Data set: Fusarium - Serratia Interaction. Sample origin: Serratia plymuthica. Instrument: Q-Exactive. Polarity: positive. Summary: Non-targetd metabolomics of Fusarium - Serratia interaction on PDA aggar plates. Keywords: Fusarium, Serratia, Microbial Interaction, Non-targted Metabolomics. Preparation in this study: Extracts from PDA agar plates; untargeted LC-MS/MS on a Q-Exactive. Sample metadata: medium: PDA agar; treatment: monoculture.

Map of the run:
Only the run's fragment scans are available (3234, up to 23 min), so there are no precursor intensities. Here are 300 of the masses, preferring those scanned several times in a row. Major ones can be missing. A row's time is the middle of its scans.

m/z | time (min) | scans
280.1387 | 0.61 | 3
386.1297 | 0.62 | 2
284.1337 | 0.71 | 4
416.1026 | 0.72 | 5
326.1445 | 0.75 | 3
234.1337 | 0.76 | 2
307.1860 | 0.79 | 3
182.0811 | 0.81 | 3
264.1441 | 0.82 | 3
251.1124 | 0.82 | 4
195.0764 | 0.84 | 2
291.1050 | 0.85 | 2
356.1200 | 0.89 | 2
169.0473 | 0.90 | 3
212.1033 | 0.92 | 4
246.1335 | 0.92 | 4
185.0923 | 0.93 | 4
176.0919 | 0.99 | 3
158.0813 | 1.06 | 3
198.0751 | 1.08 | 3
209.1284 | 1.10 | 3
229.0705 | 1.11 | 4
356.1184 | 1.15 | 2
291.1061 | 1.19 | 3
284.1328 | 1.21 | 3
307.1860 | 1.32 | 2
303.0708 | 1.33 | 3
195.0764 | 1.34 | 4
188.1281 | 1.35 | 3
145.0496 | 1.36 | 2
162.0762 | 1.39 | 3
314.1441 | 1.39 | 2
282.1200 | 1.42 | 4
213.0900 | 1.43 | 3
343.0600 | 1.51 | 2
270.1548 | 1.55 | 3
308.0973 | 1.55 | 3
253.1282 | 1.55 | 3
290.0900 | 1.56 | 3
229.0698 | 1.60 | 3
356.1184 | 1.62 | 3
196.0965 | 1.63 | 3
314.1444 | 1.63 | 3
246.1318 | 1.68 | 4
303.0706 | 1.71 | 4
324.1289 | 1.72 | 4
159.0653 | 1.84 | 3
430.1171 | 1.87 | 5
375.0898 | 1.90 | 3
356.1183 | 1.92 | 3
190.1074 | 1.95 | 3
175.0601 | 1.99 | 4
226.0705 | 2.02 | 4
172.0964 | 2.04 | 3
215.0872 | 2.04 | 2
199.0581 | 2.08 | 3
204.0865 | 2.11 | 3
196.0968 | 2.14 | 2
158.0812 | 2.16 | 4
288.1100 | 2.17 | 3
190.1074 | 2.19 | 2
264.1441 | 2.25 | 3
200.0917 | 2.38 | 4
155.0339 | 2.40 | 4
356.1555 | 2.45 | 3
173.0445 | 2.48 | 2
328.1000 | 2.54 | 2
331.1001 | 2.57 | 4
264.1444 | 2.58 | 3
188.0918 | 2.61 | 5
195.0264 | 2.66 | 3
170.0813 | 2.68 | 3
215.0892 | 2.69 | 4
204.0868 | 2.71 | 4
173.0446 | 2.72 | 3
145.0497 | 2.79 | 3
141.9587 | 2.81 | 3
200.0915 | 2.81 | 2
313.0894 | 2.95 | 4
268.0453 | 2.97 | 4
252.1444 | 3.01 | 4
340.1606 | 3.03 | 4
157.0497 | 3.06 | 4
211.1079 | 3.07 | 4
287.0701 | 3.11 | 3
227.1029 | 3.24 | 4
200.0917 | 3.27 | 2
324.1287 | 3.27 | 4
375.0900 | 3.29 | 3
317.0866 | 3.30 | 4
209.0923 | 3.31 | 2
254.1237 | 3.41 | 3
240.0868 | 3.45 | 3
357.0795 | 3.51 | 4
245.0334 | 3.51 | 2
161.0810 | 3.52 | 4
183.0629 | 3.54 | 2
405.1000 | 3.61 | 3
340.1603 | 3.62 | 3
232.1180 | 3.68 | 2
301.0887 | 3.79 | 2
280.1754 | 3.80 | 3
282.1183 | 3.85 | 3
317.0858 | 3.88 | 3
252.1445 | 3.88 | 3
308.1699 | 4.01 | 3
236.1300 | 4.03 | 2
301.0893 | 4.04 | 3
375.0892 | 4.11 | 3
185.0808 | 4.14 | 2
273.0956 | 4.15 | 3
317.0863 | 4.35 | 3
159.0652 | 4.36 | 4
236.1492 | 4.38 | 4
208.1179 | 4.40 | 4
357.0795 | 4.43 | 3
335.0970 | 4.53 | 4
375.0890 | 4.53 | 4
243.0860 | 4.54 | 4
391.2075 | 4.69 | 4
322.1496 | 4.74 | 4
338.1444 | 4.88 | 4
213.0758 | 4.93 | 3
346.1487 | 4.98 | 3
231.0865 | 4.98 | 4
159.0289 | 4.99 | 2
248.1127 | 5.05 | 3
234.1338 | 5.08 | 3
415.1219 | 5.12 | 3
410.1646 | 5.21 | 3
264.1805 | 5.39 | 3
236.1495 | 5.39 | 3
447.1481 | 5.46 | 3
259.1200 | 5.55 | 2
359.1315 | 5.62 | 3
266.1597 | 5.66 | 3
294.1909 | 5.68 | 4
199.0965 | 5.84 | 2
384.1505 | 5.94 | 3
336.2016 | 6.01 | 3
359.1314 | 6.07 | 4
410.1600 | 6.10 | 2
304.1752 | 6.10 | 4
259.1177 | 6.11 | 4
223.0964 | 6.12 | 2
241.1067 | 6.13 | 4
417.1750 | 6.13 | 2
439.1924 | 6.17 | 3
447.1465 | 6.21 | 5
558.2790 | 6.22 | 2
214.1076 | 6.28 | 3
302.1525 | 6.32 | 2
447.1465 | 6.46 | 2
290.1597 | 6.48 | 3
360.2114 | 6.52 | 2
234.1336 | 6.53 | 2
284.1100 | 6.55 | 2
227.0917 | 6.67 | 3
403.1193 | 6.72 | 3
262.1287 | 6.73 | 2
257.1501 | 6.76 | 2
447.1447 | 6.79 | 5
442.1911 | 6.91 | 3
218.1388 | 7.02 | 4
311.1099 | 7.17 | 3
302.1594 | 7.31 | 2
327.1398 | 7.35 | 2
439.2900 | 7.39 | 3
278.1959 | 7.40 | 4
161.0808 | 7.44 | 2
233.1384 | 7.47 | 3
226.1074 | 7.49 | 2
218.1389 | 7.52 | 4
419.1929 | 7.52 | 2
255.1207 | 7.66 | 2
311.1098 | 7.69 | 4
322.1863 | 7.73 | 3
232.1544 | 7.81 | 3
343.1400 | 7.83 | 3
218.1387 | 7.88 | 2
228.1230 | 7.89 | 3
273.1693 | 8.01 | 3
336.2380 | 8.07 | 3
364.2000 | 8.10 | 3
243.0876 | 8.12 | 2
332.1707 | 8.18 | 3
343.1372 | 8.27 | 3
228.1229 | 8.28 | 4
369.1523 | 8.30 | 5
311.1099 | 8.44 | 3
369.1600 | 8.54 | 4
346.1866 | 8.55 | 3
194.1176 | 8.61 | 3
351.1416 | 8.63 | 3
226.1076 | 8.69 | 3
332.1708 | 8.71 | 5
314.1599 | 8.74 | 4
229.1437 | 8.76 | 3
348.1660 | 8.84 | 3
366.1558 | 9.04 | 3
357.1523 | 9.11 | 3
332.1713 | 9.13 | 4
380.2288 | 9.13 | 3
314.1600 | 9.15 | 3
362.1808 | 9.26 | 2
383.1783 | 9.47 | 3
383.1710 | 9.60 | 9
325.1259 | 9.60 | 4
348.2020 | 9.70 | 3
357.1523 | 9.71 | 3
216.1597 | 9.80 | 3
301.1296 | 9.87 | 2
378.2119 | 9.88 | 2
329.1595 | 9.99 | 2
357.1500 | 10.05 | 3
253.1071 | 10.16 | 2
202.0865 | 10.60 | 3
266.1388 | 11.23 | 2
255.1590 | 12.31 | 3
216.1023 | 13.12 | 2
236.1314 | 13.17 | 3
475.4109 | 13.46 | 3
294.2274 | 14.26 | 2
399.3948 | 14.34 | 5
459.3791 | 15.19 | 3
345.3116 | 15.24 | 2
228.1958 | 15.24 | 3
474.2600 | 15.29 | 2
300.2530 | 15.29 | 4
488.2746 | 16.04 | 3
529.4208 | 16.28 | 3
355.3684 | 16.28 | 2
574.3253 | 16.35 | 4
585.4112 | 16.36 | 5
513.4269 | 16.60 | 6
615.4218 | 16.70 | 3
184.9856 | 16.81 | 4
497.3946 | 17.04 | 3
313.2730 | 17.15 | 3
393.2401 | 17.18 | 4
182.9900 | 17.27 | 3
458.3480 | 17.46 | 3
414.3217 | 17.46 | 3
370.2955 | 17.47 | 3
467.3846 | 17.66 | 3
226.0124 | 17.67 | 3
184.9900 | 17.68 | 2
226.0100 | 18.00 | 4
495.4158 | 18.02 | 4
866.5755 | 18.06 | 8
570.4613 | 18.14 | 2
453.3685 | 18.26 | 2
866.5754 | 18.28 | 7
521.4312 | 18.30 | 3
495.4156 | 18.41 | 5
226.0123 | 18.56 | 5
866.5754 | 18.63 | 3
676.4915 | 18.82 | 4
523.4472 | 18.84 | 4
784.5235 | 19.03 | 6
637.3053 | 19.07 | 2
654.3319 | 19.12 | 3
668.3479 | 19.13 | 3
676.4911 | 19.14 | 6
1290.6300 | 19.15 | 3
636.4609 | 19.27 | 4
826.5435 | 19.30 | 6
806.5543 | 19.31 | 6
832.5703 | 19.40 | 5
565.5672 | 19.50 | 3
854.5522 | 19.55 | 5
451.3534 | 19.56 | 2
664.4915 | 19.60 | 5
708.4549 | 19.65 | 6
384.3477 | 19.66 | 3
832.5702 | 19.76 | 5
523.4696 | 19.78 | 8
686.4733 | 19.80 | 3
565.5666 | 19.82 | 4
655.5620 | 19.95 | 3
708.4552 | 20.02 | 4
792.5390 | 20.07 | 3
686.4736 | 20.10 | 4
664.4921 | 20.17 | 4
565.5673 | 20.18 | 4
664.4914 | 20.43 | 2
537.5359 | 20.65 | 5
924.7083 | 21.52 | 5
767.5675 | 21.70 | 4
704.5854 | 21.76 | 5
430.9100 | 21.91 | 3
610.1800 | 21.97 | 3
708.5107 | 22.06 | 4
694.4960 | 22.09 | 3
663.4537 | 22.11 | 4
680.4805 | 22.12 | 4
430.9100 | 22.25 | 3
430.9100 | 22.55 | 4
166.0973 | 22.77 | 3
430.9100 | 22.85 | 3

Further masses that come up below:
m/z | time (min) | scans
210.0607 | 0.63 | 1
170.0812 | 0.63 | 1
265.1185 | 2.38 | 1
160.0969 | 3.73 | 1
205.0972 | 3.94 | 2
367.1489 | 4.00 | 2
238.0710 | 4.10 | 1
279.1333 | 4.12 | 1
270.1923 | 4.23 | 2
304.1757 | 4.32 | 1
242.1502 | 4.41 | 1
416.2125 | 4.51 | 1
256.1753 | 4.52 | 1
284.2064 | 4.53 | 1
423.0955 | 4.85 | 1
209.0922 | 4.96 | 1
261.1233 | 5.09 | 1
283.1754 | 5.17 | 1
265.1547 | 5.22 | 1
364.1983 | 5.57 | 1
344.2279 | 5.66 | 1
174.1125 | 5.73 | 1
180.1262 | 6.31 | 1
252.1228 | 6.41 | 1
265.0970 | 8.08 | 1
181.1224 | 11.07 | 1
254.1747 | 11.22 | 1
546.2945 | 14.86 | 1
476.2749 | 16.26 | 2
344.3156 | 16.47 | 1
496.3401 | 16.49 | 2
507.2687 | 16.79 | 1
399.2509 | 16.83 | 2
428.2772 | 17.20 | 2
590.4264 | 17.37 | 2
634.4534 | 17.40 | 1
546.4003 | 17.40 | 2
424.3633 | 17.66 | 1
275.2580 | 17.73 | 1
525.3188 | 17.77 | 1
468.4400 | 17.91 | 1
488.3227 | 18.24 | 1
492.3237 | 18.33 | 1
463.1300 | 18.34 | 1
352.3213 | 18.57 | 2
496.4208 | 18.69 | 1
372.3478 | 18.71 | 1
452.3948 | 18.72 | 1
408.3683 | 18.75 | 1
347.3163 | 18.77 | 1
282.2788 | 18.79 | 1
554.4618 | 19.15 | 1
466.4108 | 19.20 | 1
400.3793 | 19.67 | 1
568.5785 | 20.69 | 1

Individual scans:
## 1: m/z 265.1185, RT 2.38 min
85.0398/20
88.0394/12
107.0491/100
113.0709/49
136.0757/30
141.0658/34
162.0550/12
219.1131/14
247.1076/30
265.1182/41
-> Assigned ions: 141.0658 C6H9N2O2+, 113.0709 C5H9N2O+, 107.0491 C7H7O+. Tentatively CC(O)C1NC(=O)C(Cc2ccc(O)cc2)NC1=O or a related isomer (C13H16N2O4, [M+H]+). Likely class: Carboxylic acids and derivatives.

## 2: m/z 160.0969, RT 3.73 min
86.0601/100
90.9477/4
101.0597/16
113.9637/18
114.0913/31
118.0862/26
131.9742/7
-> Assigned ions: 118.0862 C5H12NO2+, 101.0597 C5H9O2+, 86.0601 C4H8NO+. Formula C7H13NO3, ion [M+H]+. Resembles C2:0 N-Acyl 5-aminovaleric acid (CC(=O)NCCCCC(=O)O) but not peak for peak; possibly an isomer. Belongs to Lipids and lipid-like molecules / Fatty Acyls.

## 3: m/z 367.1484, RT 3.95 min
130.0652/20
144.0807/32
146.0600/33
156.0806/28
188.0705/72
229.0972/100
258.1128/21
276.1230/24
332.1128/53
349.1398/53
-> Assigned product ions: 332.1128 C17H18NO6+, 229.0972 C13H13N2O2+, 188.0705 C11H10NO2+. [M+H]+ of C17H22N2O7. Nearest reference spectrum 1-beta-D-Glucopyranosyl-L-tryptophan, NC(Cc1cn(C2OC(CO)C(O)C(O)C2O)c2ccccc12)C(=O)O; the fit is partial, so an isomer is as likely. (Nucleosides, nucleotides, and analogues / Nucleoside and nucleotide analogues)

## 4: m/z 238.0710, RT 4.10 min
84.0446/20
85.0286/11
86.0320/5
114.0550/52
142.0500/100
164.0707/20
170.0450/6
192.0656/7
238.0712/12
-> Peaks explained: 142.0500 C6H8NO3+, 114.0550 C5H8NO2+, 84.0446 C4H6NO+. [M+H]+ of C11H11NO5; best candidate, uncertain: O=C(CN1C(=O)CCC1C(=O)O)c1ccco1. Likely class: Carboxylic acids and derivatives.
Chance of each structure for C11H11NO5 [M+H]+: O=C(CN1C(=O)CCC1C(=O)O)c1ccco1 (68%) | something else (32%)

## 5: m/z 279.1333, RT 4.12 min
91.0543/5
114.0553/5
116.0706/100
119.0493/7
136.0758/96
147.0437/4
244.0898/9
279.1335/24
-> Fragments: 136.0758 C8H10NO+, 119.0493 C8H7O+, 116.0706 C5H10NO2+, 91.0543 C7H7+. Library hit: tyrosyl-proline; C14H18N2O4; [M+H]+; NC(Cc1ccc(O)cc1)C(=O)N1CCCC1C(=O)O. Class: Organic acids and derivatives / Carboxylic acids and derivatives.

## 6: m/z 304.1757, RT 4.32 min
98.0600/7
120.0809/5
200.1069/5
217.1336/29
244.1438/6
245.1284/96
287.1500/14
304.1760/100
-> Peaks explained: 287.1500 C15H19N4O2+, 245.1284 C14H17N2O2+, 217.1336 C13H17N2O+. Likely N=C(N)NCCCC1NC(=O)C(Cc2ccccc2)NC1=O or a close isomer (C15H21N5O2, [M+H]+). Likely class: Carboxylic acids and derivatives.

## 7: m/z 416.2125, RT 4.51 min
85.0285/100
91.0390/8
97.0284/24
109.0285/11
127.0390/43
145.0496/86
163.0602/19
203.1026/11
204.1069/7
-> Fragment formulas: 145.0496 C6H9O4+, 85.0285 C4H5O2+. Tentatively CCCCOC1OC(CO)C(OC2OC(CO)C(O)C(O)C2O)C(O)C1O or a related isomer (C16H30O11, [M+NH4]+).
Chance of each structure for C16H30O11 [M+NH4]+: CCCCOC1OC(CO)C(OC2OC(CO)C(O)C(O)C2O)C(O)C1O (34%) | something else (66%)

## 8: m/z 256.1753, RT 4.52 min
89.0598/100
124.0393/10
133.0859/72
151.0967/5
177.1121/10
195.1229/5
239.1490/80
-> Fragments: 239.1490 C10H23O6+, 195.1229 C8H19O5+, 177.1121 C8H17O4+, 151.0967 C6H15O4+, 133.0859 C6H13O3+, 89.0598 C4H9O2+. C10H22O6, seen as [M+NH4]+; assigned to pentaethylene glycol, OCCOCCOCCOCCOCCO. Likely class: Organooxygen compounds.
Chance of each structure for C10H22O6 [M+NH4]+: pentaethylene glycol, OCCOCCOCCOCCOCCO (91%) | something else (9%)

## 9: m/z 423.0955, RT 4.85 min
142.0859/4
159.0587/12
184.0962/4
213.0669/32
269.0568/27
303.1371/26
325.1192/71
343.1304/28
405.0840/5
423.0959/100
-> Fragments: 343.1304 C13H24N2NaO5S+, 325.1192 C13H22N2NaO4S+, 159.0587 C6H11N2OS+. [M+Na]+ of C13H25N2O8PS, probably S-acetylphosphopantotheine, CC(=O)SCCNC(=O)CCNC(=O)C(O)C(C)(C)COP(=O)(O)O. Likely class: Carboxylic acids and derivatives.
Chance of each structure for C13H25N2O8PS [M+Na]+: S-acetylphosphopantotheine, CC(=O)SCCNC(=O)CCNC(=O)C(O)C(C)(C)COP(=O)(O)O (74%) | something else (26%)

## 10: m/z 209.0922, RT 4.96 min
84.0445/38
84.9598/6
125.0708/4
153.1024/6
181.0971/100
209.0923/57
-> Peaks explained: 181.0971 C9H13N2O2+, 153.1024 C8H13N2O+, 125.0708 C6H9N2O+, 84.0445 C4H6NO+. Tentatively Cyclo(Pro-Glu), O=C(O)CCC1NC(=O)C2CCCN2C1=O or a related isomer (C10H14N2O4, [M+H-H2O]+). Likely class: Carboxylic acids and derivatives.

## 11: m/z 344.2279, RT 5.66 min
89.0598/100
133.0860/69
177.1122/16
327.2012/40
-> Fragment formulas: 327.2012 C14H31O8+, 177.1122 C8H17O4+, 133.0860 C6H13O3+, 89.0598 C4H9O2+. C14H30O8, seen as [M+NH4]+; assigned to heptaethylene glycol, OCCOCCOCCOCCOCCOCCOCCO. Likely class: Organooxygen compounds.
Chance of each structure for C14H30O8 [M+NH4]+: heptaethylene glycol, OCCOCCOCCOCCOCCOCCOCCO (96%) | something else (4%)

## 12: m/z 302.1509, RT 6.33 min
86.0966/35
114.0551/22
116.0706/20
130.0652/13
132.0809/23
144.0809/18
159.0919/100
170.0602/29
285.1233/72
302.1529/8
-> The precursor loses H3N (ammonia) to 285.1233. Diagnostic: 159.0919 tryptophan immonium. Formula C16H19N3O3, ion [M+H]+. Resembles trp-pro (NC(Cc1c[nH]c2ccccc12)C(=O)N1CCCC1C(=O)O) but not peak for peak; possibly an isomer. (Organic acids and derivatives / Carboxylic acids and derivatives)

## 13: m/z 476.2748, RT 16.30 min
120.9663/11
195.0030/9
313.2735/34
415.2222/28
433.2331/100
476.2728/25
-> Fragments: 433.2331 C19H39NaO7P+, 313.2735 C19H37O3+. LPE 16:0, C21H44NO7P, [M+Na]+ (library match). Class: lysophosphatidylethanolamine.

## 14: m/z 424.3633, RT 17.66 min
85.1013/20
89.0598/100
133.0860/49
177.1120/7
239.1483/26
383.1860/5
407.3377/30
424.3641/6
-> Assigned product ions: 407.3377 C22H47O6+, 239.1483 C10H23O6+, 85.1013 C6H13+. Likely Laureth-5, CCCCCCCCCCCCOCCOCCOCCOCCOCCO or a close isomer (C22H46O6, [M+NH4]+). Likely class: Organooxygen compounds.

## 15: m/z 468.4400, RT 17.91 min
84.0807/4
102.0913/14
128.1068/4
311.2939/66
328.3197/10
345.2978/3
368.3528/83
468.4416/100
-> Likely CCCCCCCCCCCCCCCCCC(=O)OCCN1C(C)(C)CC(O)CC1(C)C or a close isomer (C29H57NO3, [M+H]+). Likely class: Fatty Acyls.

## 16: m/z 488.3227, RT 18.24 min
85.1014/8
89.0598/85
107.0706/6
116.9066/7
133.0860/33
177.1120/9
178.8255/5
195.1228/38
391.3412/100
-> Assigned product ions: 391.3412 C22H47O5+, 195.1228 C8H19O5+, 177.1120 C8H17O4+, 133.0860 C6H13O3+, 89.0598 C4H9O2+, 85.1014 C6H13+. Likely CCCCCCCCCCCCCCOCCOCCOCCOCCOS(=O)(=O)O or a close isomer (C22H46O8S, [M+NH4]+). Likely class: Organic sulfuric acids and derivatives.

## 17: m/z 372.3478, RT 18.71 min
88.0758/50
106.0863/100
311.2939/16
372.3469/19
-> Likely N,N-bis(2-hydroxyethyl)octadecanamide, CCCCCCCCCCCCCCCCCC(=O)N(CCO)CCO or a close isomer (C22H45NO3, [M+H]+). Likely class: Fatty Acyls.

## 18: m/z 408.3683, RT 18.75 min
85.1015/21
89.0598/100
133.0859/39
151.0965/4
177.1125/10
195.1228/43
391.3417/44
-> Fragments: 391.3417 C22H47O5+, 195.1228 C8H19O5+, 151.0965 C6H15O4+, 85.1015 C6H13+. Tentatively 2-[2-[2-(2-tetradecoxyethoxy)ethoxy]ethoxy]ethanol, CCCCCCCCCCCCCCOCCOCCOCCOCCO or a related isomer (C22H46O5, [M+NH4]+). Likely class: Organooxygen compounds.

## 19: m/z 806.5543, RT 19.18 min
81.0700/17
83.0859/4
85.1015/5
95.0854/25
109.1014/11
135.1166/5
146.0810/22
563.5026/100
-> Peaks explained: 563.5026 C36H67O4+, 146.0810 C6H12NO3+, 109.1014 C8H13+, 95.0854 C7H11+, 85.1015 C6H13+, 81.0700 C6H9+. Tentatively the lipid PS 36:1;O (C42H80NO11P, [M+H]+).

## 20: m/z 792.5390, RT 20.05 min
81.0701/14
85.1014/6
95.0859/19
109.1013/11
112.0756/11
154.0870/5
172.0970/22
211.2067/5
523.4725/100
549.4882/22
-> Fragment formulas: 549.4882 C35H65O4+, 523.4725 C33H63O4+. Tentatively CCCCCCCCCCCCCCCC(=O)OCC(COP(=O)(O)OCCNC(=O)CCC(=O)O)OC(=O)CCCCCCCCCCCCCCC or a related isomer (C41H78NO11P, [M+H]+). Likely class: Glycerophospholipids.

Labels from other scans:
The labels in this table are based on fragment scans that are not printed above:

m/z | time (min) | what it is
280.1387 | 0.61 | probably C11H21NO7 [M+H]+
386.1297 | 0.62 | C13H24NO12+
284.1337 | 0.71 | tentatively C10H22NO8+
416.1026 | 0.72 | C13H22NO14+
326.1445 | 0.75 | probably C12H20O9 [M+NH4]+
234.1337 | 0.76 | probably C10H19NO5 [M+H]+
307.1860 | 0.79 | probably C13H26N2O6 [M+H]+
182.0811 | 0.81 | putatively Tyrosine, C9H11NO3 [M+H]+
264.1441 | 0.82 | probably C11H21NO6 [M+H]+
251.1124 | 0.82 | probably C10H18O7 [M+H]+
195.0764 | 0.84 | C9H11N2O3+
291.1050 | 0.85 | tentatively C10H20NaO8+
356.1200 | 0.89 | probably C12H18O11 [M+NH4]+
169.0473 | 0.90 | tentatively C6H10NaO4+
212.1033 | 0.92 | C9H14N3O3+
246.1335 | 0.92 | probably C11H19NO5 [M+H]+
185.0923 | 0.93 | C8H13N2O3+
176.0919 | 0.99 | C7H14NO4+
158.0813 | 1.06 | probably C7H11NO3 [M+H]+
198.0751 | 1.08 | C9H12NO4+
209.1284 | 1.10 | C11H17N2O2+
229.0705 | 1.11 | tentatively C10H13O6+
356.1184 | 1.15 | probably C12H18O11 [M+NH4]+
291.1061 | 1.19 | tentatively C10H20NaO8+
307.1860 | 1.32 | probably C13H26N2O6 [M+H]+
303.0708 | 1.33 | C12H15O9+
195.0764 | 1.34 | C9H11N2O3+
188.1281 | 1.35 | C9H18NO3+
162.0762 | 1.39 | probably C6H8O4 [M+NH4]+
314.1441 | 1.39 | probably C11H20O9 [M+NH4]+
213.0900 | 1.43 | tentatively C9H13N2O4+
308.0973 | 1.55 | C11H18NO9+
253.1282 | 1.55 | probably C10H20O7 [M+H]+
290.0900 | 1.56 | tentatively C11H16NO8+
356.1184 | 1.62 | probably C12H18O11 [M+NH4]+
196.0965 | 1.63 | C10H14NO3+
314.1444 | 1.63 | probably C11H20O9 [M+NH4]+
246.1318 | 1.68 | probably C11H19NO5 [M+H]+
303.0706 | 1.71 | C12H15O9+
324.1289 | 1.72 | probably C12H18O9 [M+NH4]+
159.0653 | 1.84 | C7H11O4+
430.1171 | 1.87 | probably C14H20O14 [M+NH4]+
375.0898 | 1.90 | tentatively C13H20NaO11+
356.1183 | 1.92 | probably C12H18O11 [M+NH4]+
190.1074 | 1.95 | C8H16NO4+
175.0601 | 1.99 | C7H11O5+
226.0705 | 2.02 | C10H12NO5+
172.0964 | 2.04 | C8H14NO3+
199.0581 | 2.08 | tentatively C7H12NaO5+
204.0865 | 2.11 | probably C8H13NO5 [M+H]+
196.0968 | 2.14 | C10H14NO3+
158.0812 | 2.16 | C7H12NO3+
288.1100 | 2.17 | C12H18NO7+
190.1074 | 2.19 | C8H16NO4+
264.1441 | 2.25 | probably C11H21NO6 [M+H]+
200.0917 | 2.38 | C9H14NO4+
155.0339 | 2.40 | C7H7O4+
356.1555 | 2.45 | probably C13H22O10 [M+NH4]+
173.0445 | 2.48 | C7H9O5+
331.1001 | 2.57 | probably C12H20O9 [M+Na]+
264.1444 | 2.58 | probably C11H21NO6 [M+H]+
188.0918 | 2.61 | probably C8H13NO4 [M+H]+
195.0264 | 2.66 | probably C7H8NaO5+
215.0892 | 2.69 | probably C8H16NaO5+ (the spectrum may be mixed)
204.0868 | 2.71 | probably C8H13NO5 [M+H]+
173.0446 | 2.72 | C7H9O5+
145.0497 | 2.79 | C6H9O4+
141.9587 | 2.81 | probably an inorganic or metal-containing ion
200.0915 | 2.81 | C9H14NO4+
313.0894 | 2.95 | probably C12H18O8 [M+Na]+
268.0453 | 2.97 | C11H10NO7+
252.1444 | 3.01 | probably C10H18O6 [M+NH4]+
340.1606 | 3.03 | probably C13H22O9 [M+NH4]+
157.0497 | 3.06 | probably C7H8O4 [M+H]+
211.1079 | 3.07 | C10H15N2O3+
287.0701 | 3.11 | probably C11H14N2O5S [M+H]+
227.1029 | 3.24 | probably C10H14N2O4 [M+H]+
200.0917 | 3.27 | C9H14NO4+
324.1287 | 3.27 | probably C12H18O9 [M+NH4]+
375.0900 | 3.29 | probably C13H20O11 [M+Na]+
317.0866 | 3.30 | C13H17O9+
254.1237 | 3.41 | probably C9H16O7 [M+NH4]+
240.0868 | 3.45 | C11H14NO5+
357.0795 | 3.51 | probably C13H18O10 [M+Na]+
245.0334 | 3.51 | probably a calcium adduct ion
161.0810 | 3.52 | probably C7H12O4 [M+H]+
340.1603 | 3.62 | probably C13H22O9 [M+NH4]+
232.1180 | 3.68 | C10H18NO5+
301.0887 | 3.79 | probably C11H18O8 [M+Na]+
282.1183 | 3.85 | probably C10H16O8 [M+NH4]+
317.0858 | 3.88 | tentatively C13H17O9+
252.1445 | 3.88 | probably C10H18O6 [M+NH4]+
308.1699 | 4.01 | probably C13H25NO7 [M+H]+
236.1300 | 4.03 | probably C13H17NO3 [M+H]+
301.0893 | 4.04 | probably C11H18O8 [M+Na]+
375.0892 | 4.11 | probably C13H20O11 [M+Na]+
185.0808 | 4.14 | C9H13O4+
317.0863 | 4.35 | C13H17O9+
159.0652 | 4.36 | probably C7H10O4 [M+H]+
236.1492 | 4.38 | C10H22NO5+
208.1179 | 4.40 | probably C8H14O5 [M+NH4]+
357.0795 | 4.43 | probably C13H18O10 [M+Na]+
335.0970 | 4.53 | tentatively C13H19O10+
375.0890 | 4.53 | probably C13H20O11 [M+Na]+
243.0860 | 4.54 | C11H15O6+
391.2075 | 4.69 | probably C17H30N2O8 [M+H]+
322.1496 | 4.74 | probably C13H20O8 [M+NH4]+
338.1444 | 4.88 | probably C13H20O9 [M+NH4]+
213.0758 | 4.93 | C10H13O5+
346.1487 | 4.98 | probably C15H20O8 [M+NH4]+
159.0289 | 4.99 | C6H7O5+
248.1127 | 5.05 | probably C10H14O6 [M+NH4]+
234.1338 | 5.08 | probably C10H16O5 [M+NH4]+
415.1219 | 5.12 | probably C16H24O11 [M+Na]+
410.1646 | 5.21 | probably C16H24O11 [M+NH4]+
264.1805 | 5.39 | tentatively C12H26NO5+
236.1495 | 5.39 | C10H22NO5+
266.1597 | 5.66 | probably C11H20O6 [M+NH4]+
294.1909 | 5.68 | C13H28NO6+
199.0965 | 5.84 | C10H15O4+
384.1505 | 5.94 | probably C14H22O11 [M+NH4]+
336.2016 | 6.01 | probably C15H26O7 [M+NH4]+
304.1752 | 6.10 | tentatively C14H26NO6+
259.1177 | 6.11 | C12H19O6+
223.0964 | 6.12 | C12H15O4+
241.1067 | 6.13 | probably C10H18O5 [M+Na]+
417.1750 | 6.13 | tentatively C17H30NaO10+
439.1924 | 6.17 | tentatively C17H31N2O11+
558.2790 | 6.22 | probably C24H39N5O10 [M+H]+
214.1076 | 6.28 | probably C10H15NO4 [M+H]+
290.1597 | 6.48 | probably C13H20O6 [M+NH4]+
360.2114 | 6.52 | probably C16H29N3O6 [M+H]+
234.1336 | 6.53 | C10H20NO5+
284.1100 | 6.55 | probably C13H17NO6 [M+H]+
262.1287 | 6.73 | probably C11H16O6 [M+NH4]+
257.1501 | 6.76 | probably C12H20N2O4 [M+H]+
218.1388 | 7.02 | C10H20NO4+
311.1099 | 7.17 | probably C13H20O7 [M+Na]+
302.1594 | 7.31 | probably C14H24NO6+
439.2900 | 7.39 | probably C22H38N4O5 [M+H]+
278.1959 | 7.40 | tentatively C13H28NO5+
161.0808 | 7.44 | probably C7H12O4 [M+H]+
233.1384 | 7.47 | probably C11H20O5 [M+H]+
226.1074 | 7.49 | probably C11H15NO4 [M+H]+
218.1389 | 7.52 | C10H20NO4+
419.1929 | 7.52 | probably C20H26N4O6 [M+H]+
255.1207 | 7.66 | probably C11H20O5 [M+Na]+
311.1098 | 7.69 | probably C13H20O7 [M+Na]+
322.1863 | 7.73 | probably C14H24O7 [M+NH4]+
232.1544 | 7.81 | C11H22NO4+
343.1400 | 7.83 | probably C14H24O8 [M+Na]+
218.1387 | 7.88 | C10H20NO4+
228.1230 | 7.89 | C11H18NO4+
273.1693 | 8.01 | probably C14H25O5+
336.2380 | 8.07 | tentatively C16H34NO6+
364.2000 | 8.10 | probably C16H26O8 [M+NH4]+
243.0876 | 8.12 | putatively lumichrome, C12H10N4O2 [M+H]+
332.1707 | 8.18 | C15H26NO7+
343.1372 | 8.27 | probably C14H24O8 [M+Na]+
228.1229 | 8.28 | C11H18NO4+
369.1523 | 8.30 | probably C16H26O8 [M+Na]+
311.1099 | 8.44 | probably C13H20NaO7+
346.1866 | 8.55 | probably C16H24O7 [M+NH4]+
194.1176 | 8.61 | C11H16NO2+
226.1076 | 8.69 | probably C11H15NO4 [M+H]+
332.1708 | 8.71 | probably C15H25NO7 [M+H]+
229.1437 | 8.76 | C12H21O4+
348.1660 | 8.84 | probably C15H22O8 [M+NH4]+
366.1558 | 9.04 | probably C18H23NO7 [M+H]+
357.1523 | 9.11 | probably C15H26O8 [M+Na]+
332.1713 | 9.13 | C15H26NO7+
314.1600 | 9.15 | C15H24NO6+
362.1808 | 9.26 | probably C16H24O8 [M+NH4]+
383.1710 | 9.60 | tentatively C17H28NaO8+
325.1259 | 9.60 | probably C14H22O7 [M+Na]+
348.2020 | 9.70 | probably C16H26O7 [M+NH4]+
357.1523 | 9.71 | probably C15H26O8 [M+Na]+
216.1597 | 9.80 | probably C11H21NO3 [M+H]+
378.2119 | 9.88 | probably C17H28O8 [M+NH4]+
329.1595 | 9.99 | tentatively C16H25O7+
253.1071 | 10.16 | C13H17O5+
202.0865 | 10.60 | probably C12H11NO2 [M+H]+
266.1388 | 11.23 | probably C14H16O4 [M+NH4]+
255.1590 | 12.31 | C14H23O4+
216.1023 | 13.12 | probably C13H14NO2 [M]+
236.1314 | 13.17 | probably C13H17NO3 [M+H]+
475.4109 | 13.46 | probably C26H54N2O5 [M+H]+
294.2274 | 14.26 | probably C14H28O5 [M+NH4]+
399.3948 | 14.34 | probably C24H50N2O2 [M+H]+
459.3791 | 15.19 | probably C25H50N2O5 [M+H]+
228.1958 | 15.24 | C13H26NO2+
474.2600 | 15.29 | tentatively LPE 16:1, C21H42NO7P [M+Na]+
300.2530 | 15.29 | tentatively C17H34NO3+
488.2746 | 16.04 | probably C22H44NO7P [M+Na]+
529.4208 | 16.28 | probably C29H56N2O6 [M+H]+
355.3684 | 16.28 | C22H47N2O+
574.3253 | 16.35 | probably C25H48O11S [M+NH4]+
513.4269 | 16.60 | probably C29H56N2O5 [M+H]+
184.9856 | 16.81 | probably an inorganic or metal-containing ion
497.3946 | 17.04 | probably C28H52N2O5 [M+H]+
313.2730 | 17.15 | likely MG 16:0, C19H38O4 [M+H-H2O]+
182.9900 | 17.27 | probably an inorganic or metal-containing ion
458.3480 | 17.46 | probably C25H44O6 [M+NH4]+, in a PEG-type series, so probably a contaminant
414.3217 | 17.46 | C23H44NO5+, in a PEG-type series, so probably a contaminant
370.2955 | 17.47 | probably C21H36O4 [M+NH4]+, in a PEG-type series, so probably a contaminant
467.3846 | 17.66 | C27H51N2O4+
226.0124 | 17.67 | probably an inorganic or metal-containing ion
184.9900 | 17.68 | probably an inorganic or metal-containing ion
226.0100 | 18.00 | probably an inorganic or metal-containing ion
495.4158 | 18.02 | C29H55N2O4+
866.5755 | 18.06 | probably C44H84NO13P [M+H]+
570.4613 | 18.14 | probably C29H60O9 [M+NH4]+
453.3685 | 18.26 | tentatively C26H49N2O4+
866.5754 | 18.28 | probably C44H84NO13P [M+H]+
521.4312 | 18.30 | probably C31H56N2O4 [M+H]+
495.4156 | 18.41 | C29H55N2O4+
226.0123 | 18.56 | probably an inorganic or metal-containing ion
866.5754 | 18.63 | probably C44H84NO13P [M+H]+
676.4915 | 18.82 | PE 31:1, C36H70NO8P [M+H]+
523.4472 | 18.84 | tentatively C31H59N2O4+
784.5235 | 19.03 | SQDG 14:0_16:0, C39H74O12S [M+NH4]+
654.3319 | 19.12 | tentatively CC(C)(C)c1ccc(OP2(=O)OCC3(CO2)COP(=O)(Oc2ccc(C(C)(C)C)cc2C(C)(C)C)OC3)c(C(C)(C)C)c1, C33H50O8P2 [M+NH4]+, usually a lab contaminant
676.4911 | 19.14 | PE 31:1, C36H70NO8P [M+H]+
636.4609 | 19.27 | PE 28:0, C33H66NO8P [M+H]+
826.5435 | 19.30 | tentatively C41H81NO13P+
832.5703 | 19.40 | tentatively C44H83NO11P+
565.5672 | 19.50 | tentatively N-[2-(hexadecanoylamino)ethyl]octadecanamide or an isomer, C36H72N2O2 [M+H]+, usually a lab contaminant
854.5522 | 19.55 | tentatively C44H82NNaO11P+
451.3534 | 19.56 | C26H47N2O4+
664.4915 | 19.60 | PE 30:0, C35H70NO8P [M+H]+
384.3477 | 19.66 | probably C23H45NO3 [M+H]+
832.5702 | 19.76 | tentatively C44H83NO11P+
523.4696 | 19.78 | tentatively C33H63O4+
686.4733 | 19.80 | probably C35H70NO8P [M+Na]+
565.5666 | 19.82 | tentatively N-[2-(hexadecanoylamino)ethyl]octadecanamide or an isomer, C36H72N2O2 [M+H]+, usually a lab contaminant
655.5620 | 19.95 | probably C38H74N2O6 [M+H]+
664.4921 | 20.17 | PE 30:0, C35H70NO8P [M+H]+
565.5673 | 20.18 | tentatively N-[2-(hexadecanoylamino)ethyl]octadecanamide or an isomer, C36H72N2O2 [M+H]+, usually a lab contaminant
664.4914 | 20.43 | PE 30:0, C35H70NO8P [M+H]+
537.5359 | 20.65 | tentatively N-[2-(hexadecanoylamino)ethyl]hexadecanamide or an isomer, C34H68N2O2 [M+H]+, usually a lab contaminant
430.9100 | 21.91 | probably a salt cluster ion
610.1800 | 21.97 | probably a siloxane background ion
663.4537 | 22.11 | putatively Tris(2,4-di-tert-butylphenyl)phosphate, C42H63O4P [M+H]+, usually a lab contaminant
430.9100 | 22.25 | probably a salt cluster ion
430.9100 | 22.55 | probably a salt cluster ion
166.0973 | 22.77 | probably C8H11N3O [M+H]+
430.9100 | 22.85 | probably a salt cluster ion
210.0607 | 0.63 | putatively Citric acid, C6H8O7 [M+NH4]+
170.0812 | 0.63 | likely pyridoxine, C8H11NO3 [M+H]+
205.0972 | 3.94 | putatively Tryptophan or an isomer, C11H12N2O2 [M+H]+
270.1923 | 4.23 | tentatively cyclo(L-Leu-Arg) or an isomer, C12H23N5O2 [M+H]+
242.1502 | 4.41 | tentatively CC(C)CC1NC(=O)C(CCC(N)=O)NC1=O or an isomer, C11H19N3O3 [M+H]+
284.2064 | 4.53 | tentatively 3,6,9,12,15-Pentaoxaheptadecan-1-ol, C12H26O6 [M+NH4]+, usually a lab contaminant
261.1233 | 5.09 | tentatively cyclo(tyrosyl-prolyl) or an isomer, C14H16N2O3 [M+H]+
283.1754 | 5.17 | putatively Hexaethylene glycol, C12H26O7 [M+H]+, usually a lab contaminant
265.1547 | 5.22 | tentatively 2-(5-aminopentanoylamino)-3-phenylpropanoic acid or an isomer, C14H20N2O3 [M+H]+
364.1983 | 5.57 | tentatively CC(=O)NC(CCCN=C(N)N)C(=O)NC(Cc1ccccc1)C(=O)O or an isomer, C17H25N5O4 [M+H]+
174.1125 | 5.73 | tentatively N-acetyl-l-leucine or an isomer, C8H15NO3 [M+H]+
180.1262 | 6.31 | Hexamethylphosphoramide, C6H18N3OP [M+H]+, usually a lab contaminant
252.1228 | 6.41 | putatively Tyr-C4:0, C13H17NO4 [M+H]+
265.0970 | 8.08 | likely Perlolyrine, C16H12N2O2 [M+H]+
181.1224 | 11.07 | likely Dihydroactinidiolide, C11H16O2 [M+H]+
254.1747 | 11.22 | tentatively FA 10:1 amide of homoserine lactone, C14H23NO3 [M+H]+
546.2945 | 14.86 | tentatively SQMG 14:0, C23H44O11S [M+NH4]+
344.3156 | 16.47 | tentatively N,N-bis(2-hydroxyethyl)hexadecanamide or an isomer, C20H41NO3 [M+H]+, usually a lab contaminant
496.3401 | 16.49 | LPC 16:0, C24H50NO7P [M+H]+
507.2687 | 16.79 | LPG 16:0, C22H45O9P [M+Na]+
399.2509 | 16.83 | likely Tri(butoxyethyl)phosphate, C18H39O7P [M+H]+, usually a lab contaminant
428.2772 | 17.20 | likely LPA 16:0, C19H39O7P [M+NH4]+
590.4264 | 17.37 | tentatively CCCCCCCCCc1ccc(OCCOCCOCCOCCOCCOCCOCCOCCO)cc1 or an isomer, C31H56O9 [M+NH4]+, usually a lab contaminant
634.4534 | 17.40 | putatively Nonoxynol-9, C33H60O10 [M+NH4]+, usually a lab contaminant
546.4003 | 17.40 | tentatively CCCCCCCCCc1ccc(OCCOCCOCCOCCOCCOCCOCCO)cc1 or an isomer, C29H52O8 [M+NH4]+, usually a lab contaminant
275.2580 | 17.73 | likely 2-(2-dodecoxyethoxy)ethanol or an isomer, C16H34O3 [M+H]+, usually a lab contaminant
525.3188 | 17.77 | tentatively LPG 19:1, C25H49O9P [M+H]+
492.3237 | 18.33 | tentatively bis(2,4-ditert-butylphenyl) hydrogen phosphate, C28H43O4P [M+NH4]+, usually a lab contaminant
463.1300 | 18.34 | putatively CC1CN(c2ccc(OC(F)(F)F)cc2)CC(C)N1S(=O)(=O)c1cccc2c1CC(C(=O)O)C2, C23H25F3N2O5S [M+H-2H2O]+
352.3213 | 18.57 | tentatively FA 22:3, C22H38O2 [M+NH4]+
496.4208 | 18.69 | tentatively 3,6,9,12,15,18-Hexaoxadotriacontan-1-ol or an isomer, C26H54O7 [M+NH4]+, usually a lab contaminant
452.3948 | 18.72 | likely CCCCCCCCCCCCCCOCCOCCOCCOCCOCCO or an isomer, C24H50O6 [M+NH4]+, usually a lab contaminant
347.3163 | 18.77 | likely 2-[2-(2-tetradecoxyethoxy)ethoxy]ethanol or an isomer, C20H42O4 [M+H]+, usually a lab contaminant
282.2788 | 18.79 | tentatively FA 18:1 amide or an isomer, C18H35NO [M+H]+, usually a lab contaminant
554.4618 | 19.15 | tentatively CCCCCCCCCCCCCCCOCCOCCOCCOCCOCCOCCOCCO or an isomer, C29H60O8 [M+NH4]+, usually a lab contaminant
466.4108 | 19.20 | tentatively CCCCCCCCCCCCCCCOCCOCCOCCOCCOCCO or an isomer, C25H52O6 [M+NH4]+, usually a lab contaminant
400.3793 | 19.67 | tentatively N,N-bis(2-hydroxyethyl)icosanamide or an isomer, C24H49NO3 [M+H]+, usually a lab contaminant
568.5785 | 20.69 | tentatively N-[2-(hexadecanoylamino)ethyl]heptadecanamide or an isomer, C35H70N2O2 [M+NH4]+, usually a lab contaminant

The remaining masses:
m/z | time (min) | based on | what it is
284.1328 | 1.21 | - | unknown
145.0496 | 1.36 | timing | probably [M+H]+ of the molecule that gives 162.0762 (C6H8O4)
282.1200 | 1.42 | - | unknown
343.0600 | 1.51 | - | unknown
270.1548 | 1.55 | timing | probably [M+NH4]+ of the molecule that gives 253.1282 (C10H20O7)
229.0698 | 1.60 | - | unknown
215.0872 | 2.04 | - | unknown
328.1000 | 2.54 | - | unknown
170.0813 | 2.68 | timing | probably [M+H-H2O]+ of the molecule that gives 188.0918 (C8H13NO4)
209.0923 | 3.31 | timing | probably [M+H-H2O]+ of the molecule that gives 227.1029 (C10H14N2O4)
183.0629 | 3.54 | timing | probably [M+Na]+ of the molecule that gives 161.0810 (C7H12O4)
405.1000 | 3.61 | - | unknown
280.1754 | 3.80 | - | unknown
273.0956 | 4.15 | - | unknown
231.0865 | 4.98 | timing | probably [M+H]+ of the molecule that gives 248.1127 (C10H14O6)
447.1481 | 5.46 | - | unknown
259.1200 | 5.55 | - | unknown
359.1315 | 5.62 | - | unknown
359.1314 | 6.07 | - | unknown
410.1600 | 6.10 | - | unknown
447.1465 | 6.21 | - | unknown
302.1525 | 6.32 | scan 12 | tentatively trp-pro or an isomer, C16H19N3O3 [M+H]+
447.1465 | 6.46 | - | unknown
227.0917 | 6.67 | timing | probably [M+H-H2O]+ of the molecule that gives 262.1287 (C11H16O6)
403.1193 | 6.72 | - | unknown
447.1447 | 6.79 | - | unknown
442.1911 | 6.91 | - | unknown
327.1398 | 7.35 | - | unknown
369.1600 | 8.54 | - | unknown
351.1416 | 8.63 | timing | probably [M+Na]+ of the molecule that gives 346.1866 (C16H24O7)
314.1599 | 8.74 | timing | probably [M+H-H2O]+ of the molecule that gives 332.1708 (C15H25NO7)
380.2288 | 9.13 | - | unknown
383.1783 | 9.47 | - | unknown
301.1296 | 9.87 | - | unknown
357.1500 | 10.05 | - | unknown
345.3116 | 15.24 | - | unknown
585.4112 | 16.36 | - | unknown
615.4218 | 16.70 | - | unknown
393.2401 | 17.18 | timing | probably [M+H-H2O]+ of the molecule that gives 428.2772 (likely LPA 16:0)
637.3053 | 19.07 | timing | probably [M+H]+ of the molecule that gives 654.3319 (C33H50O8P2), usually a lab contaminant
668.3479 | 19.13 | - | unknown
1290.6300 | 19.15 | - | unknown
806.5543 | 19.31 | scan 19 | tentatively PS 36:1;O, C42H80NO11P [M+H]+
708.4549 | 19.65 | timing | probably [M+2Na-H]+ of the molecule that gives 664.4915 (PE 30:0)
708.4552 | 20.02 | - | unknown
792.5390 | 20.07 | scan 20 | tentatively CCCCCCCCCCCCCCCC(=O)OCC(COP(=O)(O)OCCNC(=O)CCC(=O)O)OC(=O)CCCCCCCCCCCCCCC or an isomer, C41H78NO11P [M+H]+
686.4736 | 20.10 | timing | probably [M+Na]+ of the molecule that gives 664.4921 (PE 30:0)
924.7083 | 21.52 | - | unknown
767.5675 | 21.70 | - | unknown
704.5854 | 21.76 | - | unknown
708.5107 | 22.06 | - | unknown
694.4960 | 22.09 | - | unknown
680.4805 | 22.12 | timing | probably [M+NH4]+ of the molecule that gives 663.4537 (putatively Tris(2,4-di-tert-butylphenyl)phosphate), usually a lab contaminant
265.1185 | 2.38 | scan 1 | tentatively CC(O)C1NC(=O)C(Cc2ccc(O)cc2)NC1=O or an isomer, C13H16N2O4 [M+H]+
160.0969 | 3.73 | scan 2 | tentatively C2:0 N-Acyl 5-aminovaleric acid or an isomer, C7H13NO3 [M+H]+
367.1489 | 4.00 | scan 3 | tentatively 1-beta-D-Glucopyranosyl-L-tryptophan or an isomer, C17H22N2O7 [M+H]+
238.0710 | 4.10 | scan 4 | tentatively O=C(CN1C(=O)CCC1C(=O)O)c1ccco1, C11H11NO5 [M+H]+
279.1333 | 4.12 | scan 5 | putatively tyrosyl-proline, C14H18N2O4 [M+H]+
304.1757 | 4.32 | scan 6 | likely N=C(N)NCCCC1NC(=O)C(Cc2ccccc2)NC1=O or an isomer, C15H21N5O2 [M+H]+
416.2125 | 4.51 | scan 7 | tentatively CCCCOC1OC(CO)C(OC2OC(CO)C(O)C(O)C2O)C(O)C1O or an isomer, C16H30O11 [M+NH4]+
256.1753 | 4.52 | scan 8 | pentaethylene glycol, C10H22O6 [M+NH4]+, usually a lab contaminant
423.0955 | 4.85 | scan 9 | likely S-acetylphosphopantotheine, C13H25N2O8PS [M+Na]+
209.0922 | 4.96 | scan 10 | tentatively Cyclo(Pro-Glu) or an isomer, C10H14N2O4 [M+H-H2O]+
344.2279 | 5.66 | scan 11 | heptaethylene glycol, C14H30O8 [M+NH4]+, usually a lab contaminant
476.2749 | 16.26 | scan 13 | putatively LPE 16:0, C21H44NO7P [M+Na]+
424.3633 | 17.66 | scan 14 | likely Laureth-5 or an isomer, C22H46O6 [M+NH4]+, usually a lab contaminant
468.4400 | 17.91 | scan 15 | likely CCCCCCCCCCCCCCCCCC(=O)OCCN1C(C)(C)CC(O)CC1(C)C or an isomer, C29H57NO3 [M+H]+, usually a lab contaminant
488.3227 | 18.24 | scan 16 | likely CCCCCCCCCCCCCCOCCOCCOCCOCCOS(=O)(=O)O or an isomer, C22H46O8S [M+NH4]+, usually a lab contaminant
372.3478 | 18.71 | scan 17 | likely N,N-bis(2-hydroxyethyl)octadecanamide or an isomer, C22H45NO3 [M+H]+, usually a lab contaminant
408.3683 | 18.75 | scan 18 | tentatively 2-[2-[2-(2-tetradecoxyethoxy)ethoxy]ethoxy]ethanol or an isomer, C22H46O5 [M+NH4]+, usually a lab contaminant

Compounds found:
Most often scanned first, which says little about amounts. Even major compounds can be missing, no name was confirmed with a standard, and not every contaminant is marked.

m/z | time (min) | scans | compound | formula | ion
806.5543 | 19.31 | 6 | tentatively PS 36:1;O | C42H80NO11P | [M+H]+
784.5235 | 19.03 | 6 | SQDG 14:0_16:0 | C39H74O12S | [M+NH4]+
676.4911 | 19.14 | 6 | PE 31:1 | C36H70NO8P | [M+H]+
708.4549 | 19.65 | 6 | PE 30:0 | C35H70NO8P | probably [M+2Na-H]+
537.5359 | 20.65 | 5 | tentatively N-[2-(hexadecanoylamino)ethyl]hexadecanamide or an isomer, usually a lab contaminant | C34H68N2O2 | [M+H]+
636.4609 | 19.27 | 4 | PE 28:0 | C33H66NO8P | [M+H]+
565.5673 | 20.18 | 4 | tentatively N-[2-(hexadecanoylamino)ethyl]octadecanamide or an isomer, usually a lab contaminant | C36H72N2O2 | [M+H]+
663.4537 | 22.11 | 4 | putatively Tris(2,4-di-tert-butylphenyl)phosphate, usually a lab contaminant | C42H63O4P | [M+H]+
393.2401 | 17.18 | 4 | likely LPA 16:0 | C19H39O7P | probably [M+H-H2O]+
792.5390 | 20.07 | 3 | tentatively CCCCCCCCCCCCCCCC(=O)OCC(COP(=O)(O)OCCNC(=O)CCC(=O)O)OC(=O)CCCCCCCCCCCCCCC or an isomer | C41H78NO11P | [M+H]+
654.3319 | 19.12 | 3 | tentatively CC(C)(C)c1ccc(OP2(=O)OCC3(CO2)COP(=O)(Oc2ccc(C(C)(C)C)cc2C(C)(C)C)OC3)c(C(C)(C)C)c1, usually a lab contaminant | C33H50O8P2 | [M+NH4]+
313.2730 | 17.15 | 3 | likely MG 16:0 | C19H38O4 | [M+H-H2O]+
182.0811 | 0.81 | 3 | putatively Tyrosine | C9H11NO3 | [M+H]+
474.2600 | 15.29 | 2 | tentatively LPE 16:1 | C21H42NO7P | [M+Na]+
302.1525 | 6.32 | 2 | tentatively trp-pro or an isomer | C16H19N3O3 | [M+H]+
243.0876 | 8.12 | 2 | putatively lumichrome | C12H10N4O2 | [M+H]+
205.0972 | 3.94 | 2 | putatively Tryptophan or an isomer | C11H12N2O2 | [M+H]+
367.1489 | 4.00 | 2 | tentatively 1-beta-D-Glucopyranosyl-L-tryptophan or an isomer | C17H22N2O7 | [M+H]+
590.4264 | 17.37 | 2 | tentatively CCCCCCCCCc1ccc(OCCOCCOCCOCCOCCOCCOCCOCCO)cc1 or an isomer, usually a lab contaminant | C31H56O9 | [M+NH4]+
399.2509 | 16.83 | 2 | likely Tri(butoxyethyl)phosphate, usually a lab contaminant | C18H39O7P | [M+H]+
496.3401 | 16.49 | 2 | LPC 16:0 | C24H50NO7P | [M+H]+
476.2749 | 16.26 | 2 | putatively LPE 16:0 | C21H44NO7P | [M+Na]+
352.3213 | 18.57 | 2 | tentatively FA 22:3 | C22H38O2 | [M+NH4]+
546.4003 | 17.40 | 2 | tentatively CCCCCCCCCc1ccc(OCCOCCOCCOCCOCCOCCOCCO)cc1 or an isomer, usually a lab contaminant | C29H52O8 | [M+NH4]+
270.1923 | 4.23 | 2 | tentatively cyclo(L-Leu-Arg) or an isomer | C12H23N5O2 | [M+H]+
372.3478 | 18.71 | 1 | likely N,N-bis(2-hydroxyethyl)octadecanamide or an isomer, usually a lab contaminant | C22H45NO3 | [M+H]+
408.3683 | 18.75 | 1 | tentatively 2-[2-[2-(2-tetradecoxyethoxy)ethoxy]ethoxy]ethanol or an isomer, usually a lab contaminant | C22H46O5 | [M+NH4]+
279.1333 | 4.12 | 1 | putatively tyrosyl-proline | C14H18N2O4 | [M+H]+
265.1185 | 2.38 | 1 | tentatively CC(O)C1NC(=O)C(Cc2ccc(O)cc2)NC1=O or an isomer | C13H16N2O4 | [M+H]+
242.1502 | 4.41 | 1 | tentatively CC(C)CC1NC(=O)C(CCC(N)=O)NC1=O or an isomer | C11H19N3O3 | [M+H]+
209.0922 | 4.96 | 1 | tentatively Cyclo(Pro-Glu) or an isomer | C10H14N2O4 | [M+H-H2O]+
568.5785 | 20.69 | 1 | tentatively N-[2-(hexadecanoylamino)ethyl]heptadecanamide or an isomer, usually a lab contaminant | C35H70N2O2 | [M+NH4]+
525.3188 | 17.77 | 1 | tentatively LPG 19:1 | C25H49O9P | [M+H]+
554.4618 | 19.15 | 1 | tentatively CCCCCCCCCCCCCCCOCCOCCOCCOCCOCCOCCOCCO or an isomer, usually a lab contaminant | C29H60O8 | [M+NH4]+
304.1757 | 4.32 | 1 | likely N=C(N)NCCCC1NC(=O)C(Cc2ccccc2)NC1=O or an isomer | C15H21N5O2 | [M+H]+
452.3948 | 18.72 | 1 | likely CCCCCCCCCCCCCCOCCOCCOCCOCCOCCO or an isomer, usually a lab contaminant | C24H50O6 | [M+NH4]+
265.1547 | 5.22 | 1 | tentatively 2-(5-aminopentanoylamino)-3-phenylpropanoic acid or an isomer | C14H20N2O3 | [M+H]+
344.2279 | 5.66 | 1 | heptaethylene glycol, usually a lab contaminant | C14H30O8 | [M+NH4]+
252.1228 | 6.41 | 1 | putatively Tyr-C4:0 | C13H17NO4 | [M+H]+
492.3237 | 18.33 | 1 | tentatively bis(2,4-ditert-butylphenyl) hydrogen phosphate, usually a lab contaminant | C28H43O4P | [M+NH4]+
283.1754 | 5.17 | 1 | putatively Hexaethylene glycol, usually a lab contaminant | C12H26O7 | [M+H]+
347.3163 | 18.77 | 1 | likely 2-[2-(2-tetradecoxyethoxy)ethoxy]ethanol or an isomer, usually a lab contaminant | C20H42O4 | [M+H]+
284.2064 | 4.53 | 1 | tentatively 3,6,9,12,15-Pentaoxaheptadecan-1-ol, usually a lab contaminant | C12H26O6 | [M+NH4]+
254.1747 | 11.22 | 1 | tentatively FA 10:1 amide of homoserine lactone | C14H23NO3 | [M+H]+
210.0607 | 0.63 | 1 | putatively Citric acid | C6H8O7 | [M+NH4]+
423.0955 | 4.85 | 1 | likely S-acetylphosphopantotheine | C13H25N2O8PS | [M+Na]+
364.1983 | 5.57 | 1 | tentatively CC(=O)NC(CCCN=C(N)N)C(=O)NC(Cc1ccccc1)C(=O)O or an isomer | C17H25N5O4 | [M+H]+
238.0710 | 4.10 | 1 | tentatively O=C(CN1C(=O)CCC1C(=O)O)c1ccco1 | C11H11NO5 | [M+H]+
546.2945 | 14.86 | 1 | tentatively SQMG 14:0 | C23H44O11S | [M+NH4]+
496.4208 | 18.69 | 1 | tentatively 3,6,9,12,15,18-Hexaoxadotriacontan-1-ol or an isomer, usually a lab contaminant | C26H54O7 | [M+NH4]+
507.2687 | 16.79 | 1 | LPG 16:0 | C22H45O9P | [M+Na]+
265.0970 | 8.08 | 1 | likely Perlolyrine | C16H12N2O2 | [M+H]+
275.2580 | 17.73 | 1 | likely 2-(2-dodecoxyethoxy)ethanol or an isomer, usually a lab contaminant | C16H34O3 | [M+H]+
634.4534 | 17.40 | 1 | putatively Nonoxynol-9, usually a lab contaminant | C33H60O10 | [M+NH4]+
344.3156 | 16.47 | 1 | tentatively N,N-bis(2-hydroxyethyl)hexadecanamide or an isomer, usually a lab contaminant | C20H41NO3 | [M+H]+
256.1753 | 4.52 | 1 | pentaethylene glycol, usually a lab contaminant | C10H22O6 | [M+NH4]+
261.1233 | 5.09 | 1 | tentatively cyclo(tyrosyl-prolyl) or an isomer | C14H16N2O3 | [M+H]+
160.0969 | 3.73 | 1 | tentatively C2:0 N-Acyl 5-aminovaleric acid or an isomer | C7H13NO3 | [M+H]+
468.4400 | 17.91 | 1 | likely CCCCCCCCCCCCCCCCCC(=O)OCCN1C(C)(C)CC(O)CC1(C)C or an isomer, usually a lab contaminant | C29H57NO3 | [M+H]+
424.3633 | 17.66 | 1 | likely Laureth-5 or an isomer, usually a lab contaminant | C22H46O6 | [M+NH4]+
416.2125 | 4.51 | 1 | tentatively CCCCOC1OC(CO)C(OC2OC(CO)C(O)C(O)C2O)C(O)C1O or an isomer | C16H30O11 | [M+NH4]+
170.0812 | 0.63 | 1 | likely pyridoxine | C8H11NO3 | [M+H]+
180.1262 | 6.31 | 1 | Hexamethylphosphoramide, usually a lab contaminant | C6H18N3OP | [M+H]+
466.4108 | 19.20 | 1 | tentatively CCCCCCCCCCCCCCCOCCOCCOCCOCCOCCO or an isomer, usually a lab contaminant | C25H52O6 | [M+NH4]+
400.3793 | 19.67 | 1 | tentatively N,N-bis(2-hydroxyethyl)icosanamide or an isomer, usually a lab contaminant | C24H49NO3 | [M+H]+
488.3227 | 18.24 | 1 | likely CCCCCCCCCCCCCCOCCOCCOCCOCCOS(=O)(=O)O or an isomer, usually a lab contaminant | C22H46O8S | [M+NH4]+
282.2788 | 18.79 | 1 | tentatively FA 18:1 amide or an isomer, usually a lab contaminant | C18H35NO | [M+H]+
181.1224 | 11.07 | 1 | likely Dihydroactinidiolide | C11H16O2 | [M+H]+
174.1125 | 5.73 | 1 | tentatively N-acetyl-l-leucine or an isomer | C8H15NO3 | [M+H]+
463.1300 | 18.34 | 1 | putatively CC1CN(c2ccc(OC(F)(F)F)cc2)CC(C)N1S(=O)(=O)c1cccc2c1CC(C(=O)O)C2 | C23H25F3N2O5S | [M+H-2H2O]+